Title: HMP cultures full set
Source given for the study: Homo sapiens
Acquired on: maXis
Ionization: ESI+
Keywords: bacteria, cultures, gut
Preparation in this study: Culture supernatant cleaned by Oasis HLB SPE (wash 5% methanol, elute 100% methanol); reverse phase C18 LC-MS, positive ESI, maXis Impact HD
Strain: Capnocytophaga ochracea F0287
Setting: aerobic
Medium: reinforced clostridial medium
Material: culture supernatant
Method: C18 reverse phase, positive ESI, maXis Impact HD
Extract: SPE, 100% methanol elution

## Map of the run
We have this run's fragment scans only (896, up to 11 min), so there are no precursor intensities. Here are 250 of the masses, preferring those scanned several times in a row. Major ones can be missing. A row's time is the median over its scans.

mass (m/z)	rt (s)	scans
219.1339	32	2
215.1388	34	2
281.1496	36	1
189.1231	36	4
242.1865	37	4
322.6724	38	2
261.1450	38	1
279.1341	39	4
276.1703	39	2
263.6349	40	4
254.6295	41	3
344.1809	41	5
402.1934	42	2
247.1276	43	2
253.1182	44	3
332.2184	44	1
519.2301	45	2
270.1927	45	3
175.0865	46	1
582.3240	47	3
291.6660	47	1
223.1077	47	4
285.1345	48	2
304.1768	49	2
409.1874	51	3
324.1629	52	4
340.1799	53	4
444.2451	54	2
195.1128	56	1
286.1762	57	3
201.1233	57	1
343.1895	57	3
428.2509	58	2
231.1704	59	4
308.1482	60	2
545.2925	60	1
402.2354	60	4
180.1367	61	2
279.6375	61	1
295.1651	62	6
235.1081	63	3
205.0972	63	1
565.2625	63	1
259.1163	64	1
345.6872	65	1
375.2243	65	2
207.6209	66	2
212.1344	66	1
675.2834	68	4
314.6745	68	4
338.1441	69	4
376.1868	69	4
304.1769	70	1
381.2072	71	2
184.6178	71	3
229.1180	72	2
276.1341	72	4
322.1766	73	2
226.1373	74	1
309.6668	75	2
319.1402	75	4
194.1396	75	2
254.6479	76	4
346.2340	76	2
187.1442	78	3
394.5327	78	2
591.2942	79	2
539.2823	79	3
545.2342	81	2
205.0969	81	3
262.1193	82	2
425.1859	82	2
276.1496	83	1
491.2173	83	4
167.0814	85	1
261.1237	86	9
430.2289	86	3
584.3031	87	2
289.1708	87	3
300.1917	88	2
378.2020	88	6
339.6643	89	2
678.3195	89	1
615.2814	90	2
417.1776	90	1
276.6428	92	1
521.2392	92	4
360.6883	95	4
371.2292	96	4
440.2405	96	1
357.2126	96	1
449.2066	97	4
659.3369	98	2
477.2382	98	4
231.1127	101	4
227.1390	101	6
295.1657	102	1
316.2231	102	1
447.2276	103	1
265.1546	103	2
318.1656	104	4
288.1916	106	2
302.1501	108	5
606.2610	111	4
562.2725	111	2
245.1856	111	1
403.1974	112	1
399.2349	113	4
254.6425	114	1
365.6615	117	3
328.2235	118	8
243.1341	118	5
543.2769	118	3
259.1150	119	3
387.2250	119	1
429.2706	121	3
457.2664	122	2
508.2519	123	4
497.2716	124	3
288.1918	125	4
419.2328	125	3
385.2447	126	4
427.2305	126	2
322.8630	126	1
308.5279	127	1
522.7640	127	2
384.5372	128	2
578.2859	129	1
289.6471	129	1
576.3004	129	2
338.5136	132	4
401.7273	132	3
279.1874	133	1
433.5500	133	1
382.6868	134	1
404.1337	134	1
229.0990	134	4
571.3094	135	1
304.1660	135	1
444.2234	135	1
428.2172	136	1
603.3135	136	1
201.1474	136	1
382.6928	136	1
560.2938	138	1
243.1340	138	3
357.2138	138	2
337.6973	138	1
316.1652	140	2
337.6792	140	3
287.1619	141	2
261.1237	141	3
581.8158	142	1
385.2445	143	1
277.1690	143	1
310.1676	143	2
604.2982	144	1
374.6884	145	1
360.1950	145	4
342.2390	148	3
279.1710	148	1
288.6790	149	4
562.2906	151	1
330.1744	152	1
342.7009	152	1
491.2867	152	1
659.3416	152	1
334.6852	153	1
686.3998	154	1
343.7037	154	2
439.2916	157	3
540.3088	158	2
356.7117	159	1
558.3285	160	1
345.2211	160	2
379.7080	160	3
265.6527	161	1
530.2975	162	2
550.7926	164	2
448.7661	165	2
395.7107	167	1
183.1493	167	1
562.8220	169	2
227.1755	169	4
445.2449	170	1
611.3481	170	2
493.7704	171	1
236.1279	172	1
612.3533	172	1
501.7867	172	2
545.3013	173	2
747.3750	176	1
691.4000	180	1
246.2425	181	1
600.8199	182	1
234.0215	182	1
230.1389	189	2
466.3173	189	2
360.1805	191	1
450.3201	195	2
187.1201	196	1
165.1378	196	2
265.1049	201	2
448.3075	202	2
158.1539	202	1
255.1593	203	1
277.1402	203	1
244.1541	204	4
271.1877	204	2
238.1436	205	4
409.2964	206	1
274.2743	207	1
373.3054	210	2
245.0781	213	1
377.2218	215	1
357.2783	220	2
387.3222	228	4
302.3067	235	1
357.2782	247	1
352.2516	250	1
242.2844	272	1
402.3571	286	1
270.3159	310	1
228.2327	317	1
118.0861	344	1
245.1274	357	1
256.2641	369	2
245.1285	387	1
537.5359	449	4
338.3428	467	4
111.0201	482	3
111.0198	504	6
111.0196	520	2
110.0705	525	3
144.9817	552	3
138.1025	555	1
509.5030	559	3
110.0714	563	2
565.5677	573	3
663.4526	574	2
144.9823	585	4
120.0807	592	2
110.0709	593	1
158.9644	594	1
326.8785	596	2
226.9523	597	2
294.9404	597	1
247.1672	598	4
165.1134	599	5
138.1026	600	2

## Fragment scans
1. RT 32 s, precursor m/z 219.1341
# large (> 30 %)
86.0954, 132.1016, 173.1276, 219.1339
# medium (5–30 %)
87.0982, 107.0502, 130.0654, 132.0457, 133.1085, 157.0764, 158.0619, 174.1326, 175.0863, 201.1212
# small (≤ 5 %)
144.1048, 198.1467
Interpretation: Tentatively Serylleucine, CC(C)CC(NC(=O)C(N)CO)C(=O)O or a related isomer (C9H18N2O4, [M+H]+). (p = 0.57). Class: Carboxylic acids and derivatives.
Peaks: 219.1339 C9H19N2O4+ precursor; 201.1212 C9H17N2O3+ loss of H2O; 173.1276 C8H17N2O2+ loss of CH2O2; 132.1016 C6H14NO2+ loss of C3H5NO2; 130.0654 C9H8N+; 86.0954 C5H12N+

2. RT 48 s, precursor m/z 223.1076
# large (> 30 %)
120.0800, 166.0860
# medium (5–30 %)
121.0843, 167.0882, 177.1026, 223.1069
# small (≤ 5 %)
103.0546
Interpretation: [M+H]+ of Glycyl-L-phenylalanine (C11H14N2O3); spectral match. NCC(=O)NC(Cc1ccccc1)C(=O)O Regioisomers cannot be ruled out by MS2. (Organic acids and derivatives > Carboxylic acids and derivatives).
Peaks: 223.1069 C11H15N2O3+ precursor; 177.1026 C10H13N2O+ loss of CH2O2; 166.0860 C9H12NO2+ from *NC(Cc1ccccc1)C(=O)O; 103.0546 C8H7+

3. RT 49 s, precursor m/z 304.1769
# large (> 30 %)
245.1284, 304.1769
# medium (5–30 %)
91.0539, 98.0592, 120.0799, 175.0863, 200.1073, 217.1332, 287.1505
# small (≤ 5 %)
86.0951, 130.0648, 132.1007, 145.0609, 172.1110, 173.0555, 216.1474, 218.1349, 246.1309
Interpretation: [M+H]+ of C15H21N5O2; probably N=C(N)NCCCC1NC(=O)C(Cc2ccccc2)NC1=O or a near isomer. (p = 0.74). Class: Carboxylic acids and derivatives.
Peaks: 304.1769 C15H22N5O2+ precursor; 287.1505 C15H19N4O2+ loss of NH3; 245.1284 C14H17N2O2+ loss of CH5N3; 217.1332 C13H17N2O+ loss of C2H5N3O; 200.1073 C13H14NO+; 175.0863 C10H11N2O+; 172.1110 C12H14N+; 132.1007 C6H14NO2+; 130.0648 C9H8N+; 98.0592 C5H8NO+; 91.0539 C7H7+; 86.0951 C5H12N+

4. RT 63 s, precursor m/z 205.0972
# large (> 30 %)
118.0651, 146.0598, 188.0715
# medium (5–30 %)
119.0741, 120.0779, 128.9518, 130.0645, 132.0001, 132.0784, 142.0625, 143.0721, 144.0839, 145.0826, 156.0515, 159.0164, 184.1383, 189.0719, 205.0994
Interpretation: [M+H]+ of C11H12N2O2, probably Tryptophan, NC(Cc1c[nH]c2ccccc12)C(=O)O. (p = 0.79). Class: Indoles and derivatives. This scan alone may not settle the call.
Peaks: 188.0715 C11H10NO2+ loss of NH3; 146.0598 C9H8NO+ loss of C2H5NO; 143.0721 C10H9N+•; 130.0645 C9H8N+ indolylmethyl (quinolinium); 118.0651 C8H8N+ from *c1c[nH]c2ccccc12
Chance of each structure for C11H12N2O2 [M+H]+: Tryptophan, NC(Cc1c[nH]c2ccccc12)C(=O)O, p=0.79; other, p=0.21

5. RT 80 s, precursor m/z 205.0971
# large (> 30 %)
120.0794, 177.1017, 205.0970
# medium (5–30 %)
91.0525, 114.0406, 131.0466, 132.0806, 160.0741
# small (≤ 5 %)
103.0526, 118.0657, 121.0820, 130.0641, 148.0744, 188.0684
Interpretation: Tentatively O=C1CNC(=O)C(Cc2ccccc2)N1 or a related isomer (C11H12N2O2, [M+H]+). (p = 0.57). Class: Carboxylic acids and derivatives.
Peaks: 205.0970 C11H13N2O2+ precursor; 177.1017 C10H13N2O+ loss of CO; 160.0741 C10H10NO+ loss of CH3NO; 148.0744 C9H10NO+ loss of C2H3NO; 132.0806 C9H10N+ loss of C2H3NO2; 118.0657 C8H8N+ loss of C3H5NO2

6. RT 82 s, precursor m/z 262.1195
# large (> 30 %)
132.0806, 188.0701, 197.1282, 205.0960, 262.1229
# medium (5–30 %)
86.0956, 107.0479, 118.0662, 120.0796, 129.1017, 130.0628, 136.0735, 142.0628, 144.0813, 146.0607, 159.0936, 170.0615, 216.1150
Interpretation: Tentatively Glycyl-tryptophan, NCC(=O)NC(Cc1c[nH]c2ccccc12)C(=O)O or a related isomer (C13H15N3O3, [M+H]+). (p = 0.65). Class: Carboxylic acids and derivatives.
Peaks: 205.0960 C11H13N2O2+ loss of C2H3NO; 188.0701 C11H10NO2+ loss of C2H6N2O; 146.0607 C9H8NO+; 144.0813 C10H10N+; 132.0806 C9H10N+; 107.0479 C7H7O+; 86.0956 C5H12N+

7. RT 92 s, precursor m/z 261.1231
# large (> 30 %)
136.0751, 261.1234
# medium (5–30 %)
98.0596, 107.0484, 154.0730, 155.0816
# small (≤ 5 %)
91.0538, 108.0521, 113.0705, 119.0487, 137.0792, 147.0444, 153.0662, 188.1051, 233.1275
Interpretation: Formula C14H16N2O3, ion [M+H]+. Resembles cyclo(tyrosyl-prolyl) (O=C1C(Cc2ccc(O)cc2)N=C(O)C2CCCN12) but not peak for peak; possibly an isomer. (Organic acids and derivatives / Carboxylic acids and derivatives).
Peaks: 261.1234 C14H17N2O3+ precursor; 233.1275 C13H17N2O2+ loss of CO; 188.1051 C12H14NO+ loss of C2H3NO2; 155.0816 C7H11N2O2+; 154.0730 C7H10N2O2+•; 153.0662 C7H9N2O2+; 147.0444 C9H7O2+; 136.0751 C8H10NO+; 119.0487 C8H7O+; 113.0705 C5H9N2O+; 107.0484 C7H7O+; 98.0596 C5H8NO+; 91.0538 C7H7+

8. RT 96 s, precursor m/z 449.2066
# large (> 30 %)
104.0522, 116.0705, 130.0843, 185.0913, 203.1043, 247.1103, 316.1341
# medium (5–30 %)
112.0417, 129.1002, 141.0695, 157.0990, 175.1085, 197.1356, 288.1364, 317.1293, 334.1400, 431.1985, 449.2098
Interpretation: [M+H]+ of C18H32N4O7S; probably CSCCC(NC(=O)C(NC(=O)C(N)C(C)O)C(C)O)C(=O)N1CCCC1C(=O)O or a near isomer. (p = 0.77). Class: Carboxylic acids and derivatives.
Peaks: 449.2098 C18H33N4O7S+ precursor; 288.1364 C12H22N3O3S+; 247.1103 C10H19N2O3S+; 203.1043 C11H13N3O+•; 197.1356 C12H21S+; 185.0913 C8H13N2O3+; 175.1085 C7H15N2O3+; 141.0695 C11H9+; 116.0705 C5H10NO2+; 104.0522 C4H10NS+

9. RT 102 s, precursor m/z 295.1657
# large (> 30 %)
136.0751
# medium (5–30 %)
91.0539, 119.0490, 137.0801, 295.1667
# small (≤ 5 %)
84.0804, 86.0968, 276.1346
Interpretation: H-Tyr-Leu-OH, CC(C)CC(NC(=O)C(N)Cc1ccc(O)cc1)C(=O)O or a close isomer (C15H22N2O4, [M+H]+). (p = 0.92). Class: Carboxylic acids and derivatives.
Peaks: 295.1667 C15H23N2O4+ precursor; 136.0751 C8H10NO+; 119.0490 C8H7O+; 91.0539 C7H7+; 86.0968 C5H12N+
Chance of each structure for C15H22N2O4 [M+H]+: H-Tyr-Leu-OH, CC(C)CC(NC(=O)C(N)Cc1ccc(O)cc1)C(=O)O, p=0.39; H-Tyr-Ile-OH, CCC(C)C(NC(=O)C(N)Cc1ccc(O)cc1)C(=O)O, p=0.09; other, p=0.52

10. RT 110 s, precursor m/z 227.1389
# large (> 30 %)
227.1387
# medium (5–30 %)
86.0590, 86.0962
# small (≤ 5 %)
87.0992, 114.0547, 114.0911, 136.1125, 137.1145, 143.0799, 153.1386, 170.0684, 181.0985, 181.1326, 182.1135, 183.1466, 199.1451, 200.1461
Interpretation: Putatively cyclo(L-Leu-L-4-Hyp) (C11H18N2O3, [M+H]+): CC(C)CC1NC(=O)C2CC(O)CN2C1=O Regioisomers cannot be ruled out by MS2. Belongs to Organic acids and derivatives / Carboxylic acids and derivatives.
Peaks: 227.1387 C11H19N2O3+ precursor; 181.1326 C10H17N2O+ loss of CH2O2; 170.0684 C7H10N2O3+•; 153.1386 C9H17N2+ loss of C2H2O3; 143.0799 C6H11N2O2+ loss of C5H8O; 136.1125 C9H14N+ loss of C2H5NO3; 114.0911 C6H12NO+; 114.0547 C5H8NO2+; 86.0962 C5H12N+; 86.0590 C4H8NO+

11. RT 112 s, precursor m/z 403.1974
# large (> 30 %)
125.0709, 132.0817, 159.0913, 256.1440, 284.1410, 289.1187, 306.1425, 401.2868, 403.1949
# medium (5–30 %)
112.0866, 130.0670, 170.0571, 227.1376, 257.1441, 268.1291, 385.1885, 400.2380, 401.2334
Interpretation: Tentatively CC(O)C(NC(=O)C(Cc1c[nH]c2ccccc12)NC(=O)C1CCCN1)C(=O)O or a related isomer (C20H26N4O5, [M+H]+). (p = 0.62). Class: Carboxylic acids and derivatives.
Peaks: 403.1949 C20H27N4O5+ precursor; 385.1885 C20H25N4O4+ loss of H2O; 306.1425 C15H20N3O4+ loss of C5H7NO; 289.1187 C15H17N2O4+; 284.1410 C18H20O3+•; 268.1291 C12H18N3O4+; 256.1440 C15H18N3O+; 227.1376 C11H19N2O3+; 159.0913 C10H11N2+; 125.0709 C6H9N2O+; 112.0866 C5H10N3+

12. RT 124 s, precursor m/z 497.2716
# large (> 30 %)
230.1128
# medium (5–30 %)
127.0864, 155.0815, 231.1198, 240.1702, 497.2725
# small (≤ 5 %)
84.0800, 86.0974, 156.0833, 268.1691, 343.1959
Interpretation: Tentatively CCC(C)C(NC(=O)C1CCCN1C(=O)CN)C(=O)N1CCCC1C(=O)NC(CC(N)=O)C(=O)O or a related isomer (C22H36N6O7, [M+H]+). (p = 0.52). Class: Polypeptides.
Peaks: 497.2725 C22H37N6O7+ precursor; 268.1691 C18H22NO+; 240.1702 C12H22N3O2+; 231.1198 C7H15N6O3+; 230.1128 C9H16N3O4+; 155.0815 C7H11N2O2+; 127.0864 C6H11N2O+; 84.0800 C5H10N+

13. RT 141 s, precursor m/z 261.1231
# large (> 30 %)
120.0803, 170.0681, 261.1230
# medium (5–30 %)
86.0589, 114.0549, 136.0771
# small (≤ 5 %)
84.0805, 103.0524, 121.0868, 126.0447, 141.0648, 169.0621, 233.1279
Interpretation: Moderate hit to cyclo(Phe-4-Hyp), O=C1NC(Cc2ccccc2)C(=O)N2CC(O)CC12; C14H16N2O3 as [M+H]+. The formula is firmer than the structure. Belongs to Organic acids and derivatives > Carboxylic acids and derivatives.
Peaks: 261.1230 C14H17N2O3+ precursor; 233.1279 C13H17N2O2+ loss of CO; 170.0681 C7H10N2O3+•; 114.0549 C5H8NO2+

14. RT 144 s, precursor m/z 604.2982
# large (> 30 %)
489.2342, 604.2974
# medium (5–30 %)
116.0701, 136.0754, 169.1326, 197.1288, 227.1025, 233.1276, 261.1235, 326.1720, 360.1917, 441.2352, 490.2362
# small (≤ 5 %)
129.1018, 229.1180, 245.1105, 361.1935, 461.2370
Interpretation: [M+H]+ of C29H41N5O9; probably beta-casochemotide-1, CC(C)C(NC(=O)C1CCCN1C(=O)C(N)Cc1ccc(O)cc1)C(=O)NC(CCC(=O)O)C(=O)N1CCCC1C(=O)O or a near isomer. (p = 0.77). Class: Polypeptides.
Peaks: 604.2974 C29H42N5O9+ precursor; 489.2342 C24H33N4O7+; 461.2370 C23H33N4O6+; 360.1917 C19H26N3O4+; 261.1235 C14H17N2O3+; 245.1105 C8H15N5O4+•; 233.1276 C13H17N2O2+; 229.1180 C10H17N2O4+; 227.1025 C10H15N2O4+; 197.1288 C10H17N2O2+; 169.1326 C9H17N2O+; 136.0754 C8H10NO+; 129.1018 C6H13N2O+; 116.0701 C5H10NO2+

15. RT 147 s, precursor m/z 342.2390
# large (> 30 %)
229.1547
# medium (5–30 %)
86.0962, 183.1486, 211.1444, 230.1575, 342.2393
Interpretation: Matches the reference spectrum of diprotin A. Formula C17H31N3O4, ion [M+H]+, structure C(=O)(NC(C(=O)O)C(C)CC)C1CCCN1C(=O)C(N)C(C)CC. Regioisomers cannot be ruled out by MS2. (Carboxylic acids and derivatives).
Peaks: 342.2393 C17H32N3O4+ precursor; 229.1547 C11H21N2O3+; 211.1444 C11H19N2O2+; 183.1486 C10H19N2O+; 86.0962 C5H12N+

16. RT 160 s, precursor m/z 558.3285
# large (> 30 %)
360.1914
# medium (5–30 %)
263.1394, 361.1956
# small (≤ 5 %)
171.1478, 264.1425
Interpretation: [M+H]+ of C29H43N5O6; probably CC(C)C(N)C(=O)NC(C(=O)N1CCCC1C(=O)N1CCCC1C(=O)NC(Cc1ccccc1)C(=O)O)C(C)C or a near isomer. (p = 0.78). Class: Polypeptides.
Peaks: 360.1914 C19H26N3O4+; 263.1394 C14H19N2O3+

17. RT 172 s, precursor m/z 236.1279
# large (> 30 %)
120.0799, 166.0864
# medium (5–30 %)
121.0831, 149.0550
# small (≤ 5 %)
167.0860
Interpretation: Level 2: Phe-C4:0 | C13H17NO3 | [M+H]+ | CCCC(=O)NC(Cc1ccccc1)C(=O)O.
Peaks: 166.0864 C9H12NO2+ from *NC(Cc1ccccc1)C(=O)O

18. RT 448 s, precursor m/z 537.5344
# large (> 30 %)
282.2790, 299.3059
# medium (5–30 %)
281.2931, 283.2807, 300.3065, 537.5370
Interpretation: Tentatively N-[2-(hexadecanoylamino)ethyl]hexadecanamide, CCCCCCCCCCCCCCCC(=O)NCCNC(=O)CCCCCCCCCCCCCCC or a related isomer (C34H68N2O2, [M+H]+). (p = 0.67). Class: Fatty Acyls.
Peaks: 537.5370 C34H69N2O2+ precursor; 299.3059 C18H39N2O+; 282.2790 C18H36NO+; 281.2931 C18H37N2+

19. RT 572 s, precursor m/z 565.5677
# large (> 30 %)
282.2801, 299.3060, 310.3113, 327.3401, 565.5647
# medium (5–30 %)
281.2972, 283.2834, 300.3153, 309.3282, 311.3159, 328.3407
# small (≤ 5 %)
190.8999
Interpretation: [M+H]+ of C36H72N2O2; probably N-[2-(hexadecanoylamino)ethyl]octadecanamide, CCCCCCCCCCCCCCCCCC(=O)NCCNC(=O)CCCCCCCCCCCCCCC or a near isomer. (p = 0.74). Class: Fatty Acyls. This scan alone may not settle the call.
Peaks: 565.5647 C36H73N2O2+ precursor; 310.3113 C20H40NO+; 299.3060 C18H39N2O+; 282.2801 C18H36NO+

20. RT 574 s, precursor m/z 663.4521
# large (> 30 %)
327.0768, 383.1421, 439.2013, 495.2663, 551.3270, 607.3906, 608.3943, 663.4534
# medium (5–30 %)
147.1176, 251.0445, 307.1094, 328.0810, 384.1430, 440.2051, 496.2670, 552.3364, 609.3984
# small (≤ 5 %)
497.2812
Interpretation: [M+H]+ of Tris(2,4-di-tert-butylphenyl)phosphate (C42H63O4P); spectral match. CC(C)(C)c1ccc(OP(=O)(Oc2ccc(C(C)(C)C)cc2C(C)(C)C)Oc2ccc(C(C)(C)C)cc2C(C)(C)C)c(C(C)(C)C)c1. Compound class: Organic acids and derivatives / Organic phosphoric acids and derivatives.
Peaks: 663.4534 C42H64O4P+ precursor; 608.3943 C38H57O4P+•; 607.3906 C38H56O4P+ loss of C4H8; 552.3364 C34H49O4P+•; 551.3270 C34H48O4P+; 495.2663 C30H40O4P+; 439.2013 C26H32O4P+; 383.1421 C22H24O4P+; 327.0768 C18H16O4P+

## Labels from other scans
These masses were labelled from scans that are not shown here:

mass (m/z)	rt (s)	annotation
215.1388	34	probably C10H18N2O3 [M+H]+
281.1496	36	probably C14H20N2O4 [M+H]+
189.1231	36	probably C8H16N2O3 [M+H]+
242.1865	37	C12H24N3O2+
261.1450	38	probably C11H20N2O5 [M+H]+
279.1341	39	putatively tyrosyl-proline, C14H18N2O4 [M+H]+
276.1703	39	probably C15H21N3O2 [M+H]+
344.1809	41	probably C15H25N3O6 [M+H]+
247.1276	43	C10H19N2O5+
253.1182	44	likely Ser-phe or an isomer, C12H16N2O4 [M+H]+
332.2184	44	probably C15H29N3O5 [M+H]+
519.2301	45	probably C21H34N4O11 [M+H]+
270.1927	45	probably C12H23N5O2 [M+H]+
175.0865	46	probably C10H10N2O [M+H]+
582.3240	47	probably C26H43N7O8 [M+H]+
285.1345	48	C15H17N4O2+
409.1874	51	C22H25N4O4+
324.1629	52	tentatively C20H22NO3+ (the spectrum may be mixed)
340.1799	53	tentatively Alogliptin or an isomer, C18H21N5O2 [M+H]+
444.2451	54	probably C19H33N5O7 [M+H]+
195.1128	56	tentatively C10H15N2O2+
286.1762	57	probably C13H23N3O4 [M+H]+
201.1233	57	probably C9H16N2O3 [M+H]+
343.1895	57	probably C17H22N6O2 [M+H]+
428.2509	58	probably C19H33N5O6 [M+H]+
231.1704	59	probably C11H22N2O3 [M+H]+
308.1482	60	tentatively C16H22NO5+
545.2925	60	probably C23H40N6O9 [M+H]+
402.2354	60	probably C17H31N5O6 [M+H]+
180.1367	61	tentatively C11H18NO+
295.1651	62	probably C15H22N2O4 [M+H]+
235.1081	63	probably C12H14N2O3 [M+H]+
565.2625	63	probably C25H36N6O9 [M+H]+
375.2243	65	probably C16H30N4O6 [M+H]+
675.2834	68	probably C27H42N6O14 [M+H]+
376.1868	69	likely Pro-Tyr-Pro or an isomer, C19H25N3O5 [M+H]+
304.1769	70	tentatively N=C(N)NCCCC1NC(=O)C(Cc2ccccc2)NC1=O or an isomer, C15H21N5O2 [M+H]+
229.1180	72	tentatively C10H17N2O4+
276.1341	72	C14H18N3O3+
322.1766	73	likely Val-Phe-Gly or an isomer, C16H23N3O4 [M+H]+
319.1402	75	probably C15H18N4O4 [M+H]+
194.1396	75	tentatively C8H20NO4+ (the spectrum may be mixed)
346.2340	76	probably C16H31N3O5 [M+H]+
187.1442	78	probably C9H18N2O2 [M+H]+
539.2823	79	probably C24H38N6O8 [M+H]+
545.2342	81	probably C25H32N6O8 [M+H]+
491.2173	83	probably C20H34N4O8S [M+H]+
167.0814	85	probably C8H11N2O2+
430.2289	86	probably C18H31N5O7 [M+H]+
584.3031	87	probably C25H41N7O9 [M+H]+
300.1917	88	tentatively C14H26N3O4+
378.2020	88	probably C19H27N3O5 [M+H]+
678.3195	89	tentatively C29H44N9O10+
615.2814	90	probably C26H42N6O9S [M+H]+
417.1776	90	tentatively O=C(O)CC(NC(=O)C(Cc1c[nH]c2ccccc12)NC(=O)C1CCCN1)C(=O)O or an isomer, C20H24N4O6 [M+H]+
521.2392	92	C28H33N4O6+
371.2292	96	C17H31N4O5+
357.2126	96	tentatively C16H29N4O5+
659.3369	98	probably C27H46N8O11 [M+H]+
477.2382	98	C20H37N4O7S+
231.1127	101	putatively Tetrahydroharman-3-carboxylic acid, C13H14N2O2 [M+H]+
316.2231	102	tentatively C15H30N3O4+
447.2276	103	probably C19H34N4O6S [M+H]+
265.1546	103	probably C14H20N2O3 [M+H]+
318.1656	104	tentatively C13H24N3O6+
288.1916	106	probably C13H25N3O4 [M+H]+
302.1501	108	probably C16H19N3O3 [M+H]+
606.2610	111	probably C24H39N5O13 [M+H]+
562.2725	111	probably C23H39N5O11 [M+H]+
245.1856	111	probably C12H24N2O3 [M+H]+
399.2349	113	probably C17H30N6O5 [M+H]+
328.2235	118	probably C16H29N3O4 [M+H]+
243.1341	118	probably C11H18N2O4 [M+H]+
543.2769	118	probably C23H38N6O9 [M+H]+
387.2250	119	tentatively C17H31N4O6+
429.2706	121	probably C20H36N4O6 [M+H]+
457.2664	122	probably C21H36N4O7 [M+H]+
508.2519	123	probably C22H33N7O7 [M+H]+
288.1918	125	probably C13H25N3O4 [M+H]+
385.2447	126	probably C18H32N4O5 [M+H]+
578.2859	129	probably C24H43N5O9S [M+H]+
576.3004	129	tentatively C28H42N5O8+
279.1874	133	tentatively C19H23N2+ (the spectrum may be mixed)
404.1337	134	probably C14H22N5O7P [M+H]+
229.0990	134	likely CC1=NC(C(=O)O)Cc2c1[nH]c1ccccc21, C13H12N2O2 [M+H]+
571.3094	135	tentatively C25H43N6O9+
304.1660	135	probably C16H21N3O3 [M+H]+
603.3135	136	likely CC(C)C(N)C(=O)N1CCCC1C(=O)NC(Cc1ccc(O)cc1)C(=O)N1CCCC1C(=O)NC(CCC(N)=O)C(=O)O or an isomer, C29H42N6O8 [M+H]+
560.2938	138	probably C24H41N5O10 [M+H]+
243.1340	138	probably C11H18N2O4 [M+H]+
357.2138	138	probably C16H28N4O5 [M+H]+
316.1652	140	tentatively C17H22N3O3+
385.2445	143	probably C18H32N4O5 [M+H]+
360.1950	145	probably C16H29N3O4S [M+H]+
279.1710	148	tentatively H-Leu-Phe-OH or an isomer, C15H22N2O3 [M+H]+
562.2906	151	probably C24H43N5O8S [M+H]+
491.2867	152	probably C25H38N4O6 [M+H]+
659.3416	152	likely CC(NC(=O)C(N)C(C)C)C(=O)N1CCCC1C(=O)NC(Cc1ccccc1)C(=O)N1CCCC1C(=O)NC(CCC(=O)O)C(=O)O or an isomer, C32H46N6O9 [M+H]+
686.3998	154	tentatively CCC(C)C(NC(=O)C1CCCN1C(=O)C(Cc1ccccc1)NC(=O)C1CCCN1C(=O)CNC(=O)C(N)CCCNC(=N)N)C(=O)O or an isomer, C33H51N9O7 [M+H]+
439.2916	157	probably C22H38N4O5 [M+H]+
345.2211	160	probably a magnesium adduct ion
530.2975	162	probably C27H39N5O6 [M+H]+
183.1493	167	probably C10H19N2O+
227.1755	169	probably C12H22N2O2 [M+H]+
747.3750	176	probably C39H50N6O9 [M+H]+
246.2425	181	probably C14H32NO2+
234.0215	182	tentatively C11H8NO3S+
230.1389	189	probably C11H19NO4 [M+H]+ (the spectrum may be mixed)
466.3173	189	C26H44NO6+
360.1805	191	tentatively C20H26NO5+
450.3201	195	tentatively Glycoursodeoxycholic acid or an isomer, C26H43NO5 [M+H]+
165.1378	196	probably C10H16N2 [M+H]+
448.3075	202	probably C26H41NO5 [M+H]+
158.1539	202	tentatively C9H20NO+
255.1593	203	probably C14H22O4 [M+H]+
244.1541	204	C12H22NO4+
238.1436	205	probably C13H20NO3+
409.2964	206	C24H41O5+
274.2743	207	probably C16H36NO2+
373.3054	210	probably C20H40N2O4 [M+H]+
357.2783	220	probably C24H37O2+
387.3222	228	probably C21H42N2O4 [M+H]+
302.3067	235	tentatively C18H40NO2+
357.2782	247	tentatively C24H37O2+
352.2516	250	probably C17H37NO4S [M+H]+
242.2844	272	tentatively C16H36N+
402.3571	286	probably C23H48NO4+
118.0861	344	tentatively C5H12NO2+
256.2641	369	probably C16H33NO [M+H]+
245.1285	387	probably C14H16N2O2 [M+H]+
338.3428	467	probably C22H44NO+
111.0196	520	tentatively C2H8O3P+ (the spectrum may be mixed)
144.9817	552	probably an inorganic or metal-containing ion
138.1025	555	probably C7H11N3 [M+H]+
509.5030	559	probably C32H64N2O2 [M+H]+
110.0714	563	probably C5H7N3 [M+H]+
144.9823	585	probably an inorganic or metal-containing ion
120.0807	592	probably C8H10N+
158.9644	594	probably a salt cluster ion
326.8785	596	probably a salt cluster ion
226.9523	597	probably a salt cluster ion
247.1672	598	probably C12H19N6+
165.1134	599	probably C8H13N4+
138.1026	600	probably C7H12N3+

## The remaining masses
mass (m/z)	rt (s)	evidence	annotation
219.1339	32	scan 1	tentatively Serylleucine or an isomer, C9H18N2O4 [M+H]+
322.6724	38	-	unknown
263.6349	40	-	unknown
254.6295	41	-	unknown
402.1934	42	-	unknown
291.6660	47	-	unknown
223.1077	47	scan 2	putatively Glycyl-L-phenylalanine, C11H14N2O3 [M+H]+
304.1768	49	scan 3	likely N=C(N)NCCCC1NC(=O)C(Cc2ccccc2)NC1=O or an isomer, C15H21N5O2 [M+H]+
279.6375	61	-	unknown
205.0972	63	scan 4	likely Tryptophan, C11H12N2O2 [M+H]+
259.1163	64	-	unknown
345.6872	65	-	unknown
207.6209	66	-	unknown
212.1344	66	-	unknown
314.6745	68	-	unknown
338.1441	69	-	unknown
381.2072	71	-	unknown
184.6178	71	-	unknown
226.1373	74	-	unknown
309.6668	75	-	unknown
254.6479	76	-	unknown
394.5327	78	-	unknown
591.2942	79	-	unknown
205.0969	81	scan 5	tentatively O=C1CNC(=O)C(Cc2ccccc2)N1 or an isomer, C11H12N2O2 [M+H]+
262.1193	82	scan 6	tentatively Glycyl-tryptophan or an isomer, C13H15N3O3 [M+H]+
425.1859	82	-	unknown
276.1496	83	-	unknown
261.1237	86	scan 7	tentatively cyclo(tyrosyl-prolyl) or an isomer, C14H16N2O3 [M+H]+
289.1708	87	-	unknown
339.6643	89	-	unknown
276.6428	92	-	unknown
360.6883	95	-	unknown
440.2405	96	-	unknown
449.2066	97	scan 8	likely CSCCC(NC(=O)C(NC(=O)C(N)C(C)O)C(C)O)C(=O)N1CCCC1C(=O)O or an isomer, C18H32N4O7S [M+H]+
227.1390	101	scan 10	putatively cyclo(L-Leu-L-4-Hyp) or an isomer, C11H18N2O3 [M+H]+
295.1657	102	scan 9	H-Tyr-Leu-OH or an isomer, C15H22N2O4 [M+H]+
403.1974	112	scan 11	tentatively CC(O)C(NC(=O)C(Cc1c[nH]c2ccccc12)NC(=O)C1CCCN1)C(=O)O or an isomer, C20H26N4O5 [M+H]+
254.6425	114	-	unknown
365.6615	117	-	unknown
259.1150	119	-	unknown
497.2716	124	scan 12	tentatively CCC(C)C(NC(=O)C1CCCN1C(=O)CN)C(=O)N1CCCC1C(=O)NC(CC(N)=O)C(=O)O or an isomer, C22H36N6O7 [M+H]+
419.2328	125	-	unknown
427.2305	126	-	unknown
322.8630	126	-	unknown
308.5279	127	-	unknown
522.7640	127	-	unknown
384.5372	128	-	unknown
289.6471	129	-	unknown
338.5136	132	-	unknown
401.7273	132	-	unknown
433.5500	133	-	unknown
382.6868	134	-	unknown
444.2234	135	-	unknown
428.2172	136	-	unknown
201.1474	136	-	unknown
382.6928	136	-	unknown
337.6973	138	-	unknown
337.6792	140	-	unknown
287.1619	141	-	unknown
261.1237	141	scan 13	tentatively cyclo(Phe-4-Hyp) or an isomer, C14H16N2O3 [M+H]+
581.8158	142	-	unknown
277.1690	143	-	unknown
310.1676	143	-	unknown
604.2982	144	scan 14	likely beta-casochemotide-1 or an isomer, C29H41N5O9 [M+H]+
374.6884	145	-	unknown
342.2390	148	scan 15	putatively diprotin A or an isomer, C17H31N3O4 [M+H]+
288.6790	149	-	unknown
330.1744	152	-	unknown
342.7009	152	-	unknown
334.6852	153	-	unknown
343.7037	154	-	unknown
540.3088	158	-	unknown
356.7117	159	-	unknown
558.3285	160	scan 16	likely CC(C)C(N)C(=O)NC(C(=O)N1CCCC1C(=O)N1CCCC1C(=O)NC(Cc1ccccc1)C(=O)O)C(C)C or an isomer, C29H43N5O6 [M+H]+
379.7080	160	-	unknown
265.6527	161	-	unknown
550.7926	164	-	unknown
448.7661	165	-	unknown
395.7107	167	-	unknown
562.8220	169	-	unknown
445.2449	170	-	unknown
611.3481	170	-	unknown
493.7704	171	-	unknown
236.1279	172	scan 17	putatively Phe-C4:0, C13H17NO3 [M+H]+
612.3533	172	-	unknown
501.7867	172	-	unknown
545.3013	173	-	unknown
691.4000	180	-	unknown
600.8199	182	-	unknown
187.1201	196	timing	probably [M+Na]+ of the molecule that gives 165.1378 (C10H16N2)
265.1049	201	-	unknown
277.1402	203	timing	probably [M+Na]+ of the molecule that gives 255.1593 (C14H22O4)
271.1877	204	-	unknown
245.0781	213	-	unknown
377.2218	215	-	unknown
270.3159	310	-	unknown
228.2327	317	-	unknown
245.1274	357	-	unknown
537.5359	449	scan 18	tentatively N-[2-(hexadecanoylamino)ethyl]hexadecanamide or an isomer, C34H68N2O2 [M+H]+, usually a lab contaminant
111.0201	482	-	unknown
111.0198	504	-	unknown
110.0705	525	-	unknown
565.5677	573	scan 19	likely N-[2-(hexadecanoylamino)ethyl]octadecanamide or an isomer, C36H72N2O2 [M+H]+, usually a lab contaminant
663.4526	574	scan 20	putatively Tris(2,4-di-tert-butylphenyl)phosphate, C42H63O4P [M+H]+, usually a lab contaminant
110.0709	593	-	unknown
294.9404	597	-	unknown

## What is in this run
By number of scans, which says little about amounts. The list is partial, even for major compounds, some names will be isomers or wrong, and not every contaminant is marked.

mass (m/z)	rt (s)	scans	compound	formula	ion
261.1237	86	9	tentatively cyclo(tyrosyl-prolyl) or an isomer	C14H16N2O3	[M+H]+
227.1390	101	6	putatively cyclo(L-Leu-L-4-Hyp) or an isomer	C11H18N2O3	[M+H]+
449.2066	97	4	likely CSCCC(NC(=O)C(NC(=O)C(N)C(C)O)C(C)O)C(=O)N1CCCC1C(=O)O or an isomer	C18H32N4O7S	[M+H]+
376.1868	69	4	likely Pro-Tyr-Pro or an isomer	C19H25N3O5	[M+H]+
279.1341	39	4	putatively tyrosyl-proline	C14H18N2O4	[M+H]+
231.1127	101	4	putatively Tetrahydroharman-3-carboxylic acid	C13H14N2O2	[M+H]+
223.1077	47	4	putatively Glycyl-L-phenylalanine	C11H14N2O3	[M+H]+
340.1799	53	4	tentatively Alogliptin or an isomer	C18H21N5O2	[M+H]+
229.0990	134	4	likely CC1=NC(C(=O)O)Cc2c1[nH]c1ccccc21	C13H12N2O2	[M+H]+
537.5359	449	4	tentatively N-[2-(hexadecanoylamino)ethyl]hexadecanamide or an isomer, usually a lab contaminant	C34H68N2O2	[M+H]+
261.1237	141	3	tentatively cyclo(Phe-4-Hyp) or an isomer	C14H16N2O3	[M+H]+
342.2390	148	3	putatively diprotin A or an isomer	C17H31N3O4	[M+H]+
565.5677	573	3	likely N-[2-(hexadecanoylamino)ethyl]octadecanamide or an isomer, usually a lab contaminant	C36H72N2O2	[M+H]+
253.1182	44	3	likely Ser-phe or an isomer	C12H16N2O4	[M+H]+
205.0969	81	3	tentatively O=C1CNC(=O)C(Cc2ccccc2)N1 or an isomer	C11H12N2O2	[M+H]+
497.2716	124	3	tentatively CCC(C)C(NC(=O)C1CCCN1C(=O)CN)C(=O)N1CCCC1C(=O)NC(CC(N)=O)C(=O)O or an isomer	C22H36N6O7	[M+H]+
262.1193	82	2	tentatively Glycyl-tryptophan or an isomer	C13H15N3O3	[M+H]+
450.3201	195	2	tentatively Glycoursodeoxycholic acid or an isomer	C26H43NO5	[M+H]+
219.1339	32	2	tentatively Serylleucine or an isomer	C9H18N2O4	[M+H]+
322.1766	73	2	likely Val-Phe-Gly or an isomer	C16H23N3O4	[M+H]+
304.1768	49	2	likely N=C(N)NCCCC1NC(=O)C(Cc2ccccc2)NC1=O or an isomer	C15H21N5O2	[M+H]+
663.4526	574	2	putatively Tris(2,4-di-tert-butylphenyl)phosphate, usually a lab contaminant	C42H63O4P	[M+H]+
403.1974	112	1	tentatively CC(O)C(NC(=O)C(Cc1c[nH]c2ccccc12)NC(=O)C1CCCN1)C(=O)O or an isomer	C20H26N4O5	[M+H]+
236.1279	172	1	putatively Phe-C4:0	C13H17NO3	[M+H]+
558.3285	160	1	likely CC(C)C(N)C(=O)NC(C(=O)N1CCCC1C(=O)N1CCCC1C(=O)NC(Cc1ccccc1)C(=O)O)C(C)C or an isomer	C29H43N5O6	[M+H]+
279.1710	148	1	tentatively H-Leu-Phe-OH or an isomer	C15H22N2O3	[M+H]+
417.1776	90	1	tentatively O=C(O)CC(NC(=O)C(Cc1c[nH]c2ccccc12)NC(=O)C1CCCN1)C(=O)O or an isomer	C20H24N4O6	[M+H]+
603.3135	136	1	likely CC(C)C(N)C(=O)N1CCCC1C(=O)NC(Cc1ccc(O)cc1)C(=O)N1CCCC1C(=O)NC(CCC(N)=O)C(=O)O or an isomer	C29H42N6O8	[M+H]+
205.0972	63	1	likely Tryptophan	C11H12N2O2	[M+H]+
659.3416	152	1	likely CC(NC(=O)C(N)C(C)C)C(=O)N1CCCC1C(=O)NC(Cc1ccccc1)C(=O)N1CCCC1C(=O)NC(CCC(=O)O)C(=O)O or an isomer	C32H46N6O9	[M+H]+
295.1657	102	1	H-Tyr-Leu-OH or an isomer	C15H22N2O4	[M+H]+
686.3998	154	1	tentatively CCC(C)C(NC(=O)C1CCCN1C(=O)C(Cc1ccccc1)NC(=O)C1CCCN1C(=O)CNC(=O)C(N)CCCNC(=N)N)C(=O)O or an isomer	C33H51N9O7	[M+H]+
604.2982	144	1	likely beta-casochemotide-1 or an isomer	C29H41N5O9	[M+H]+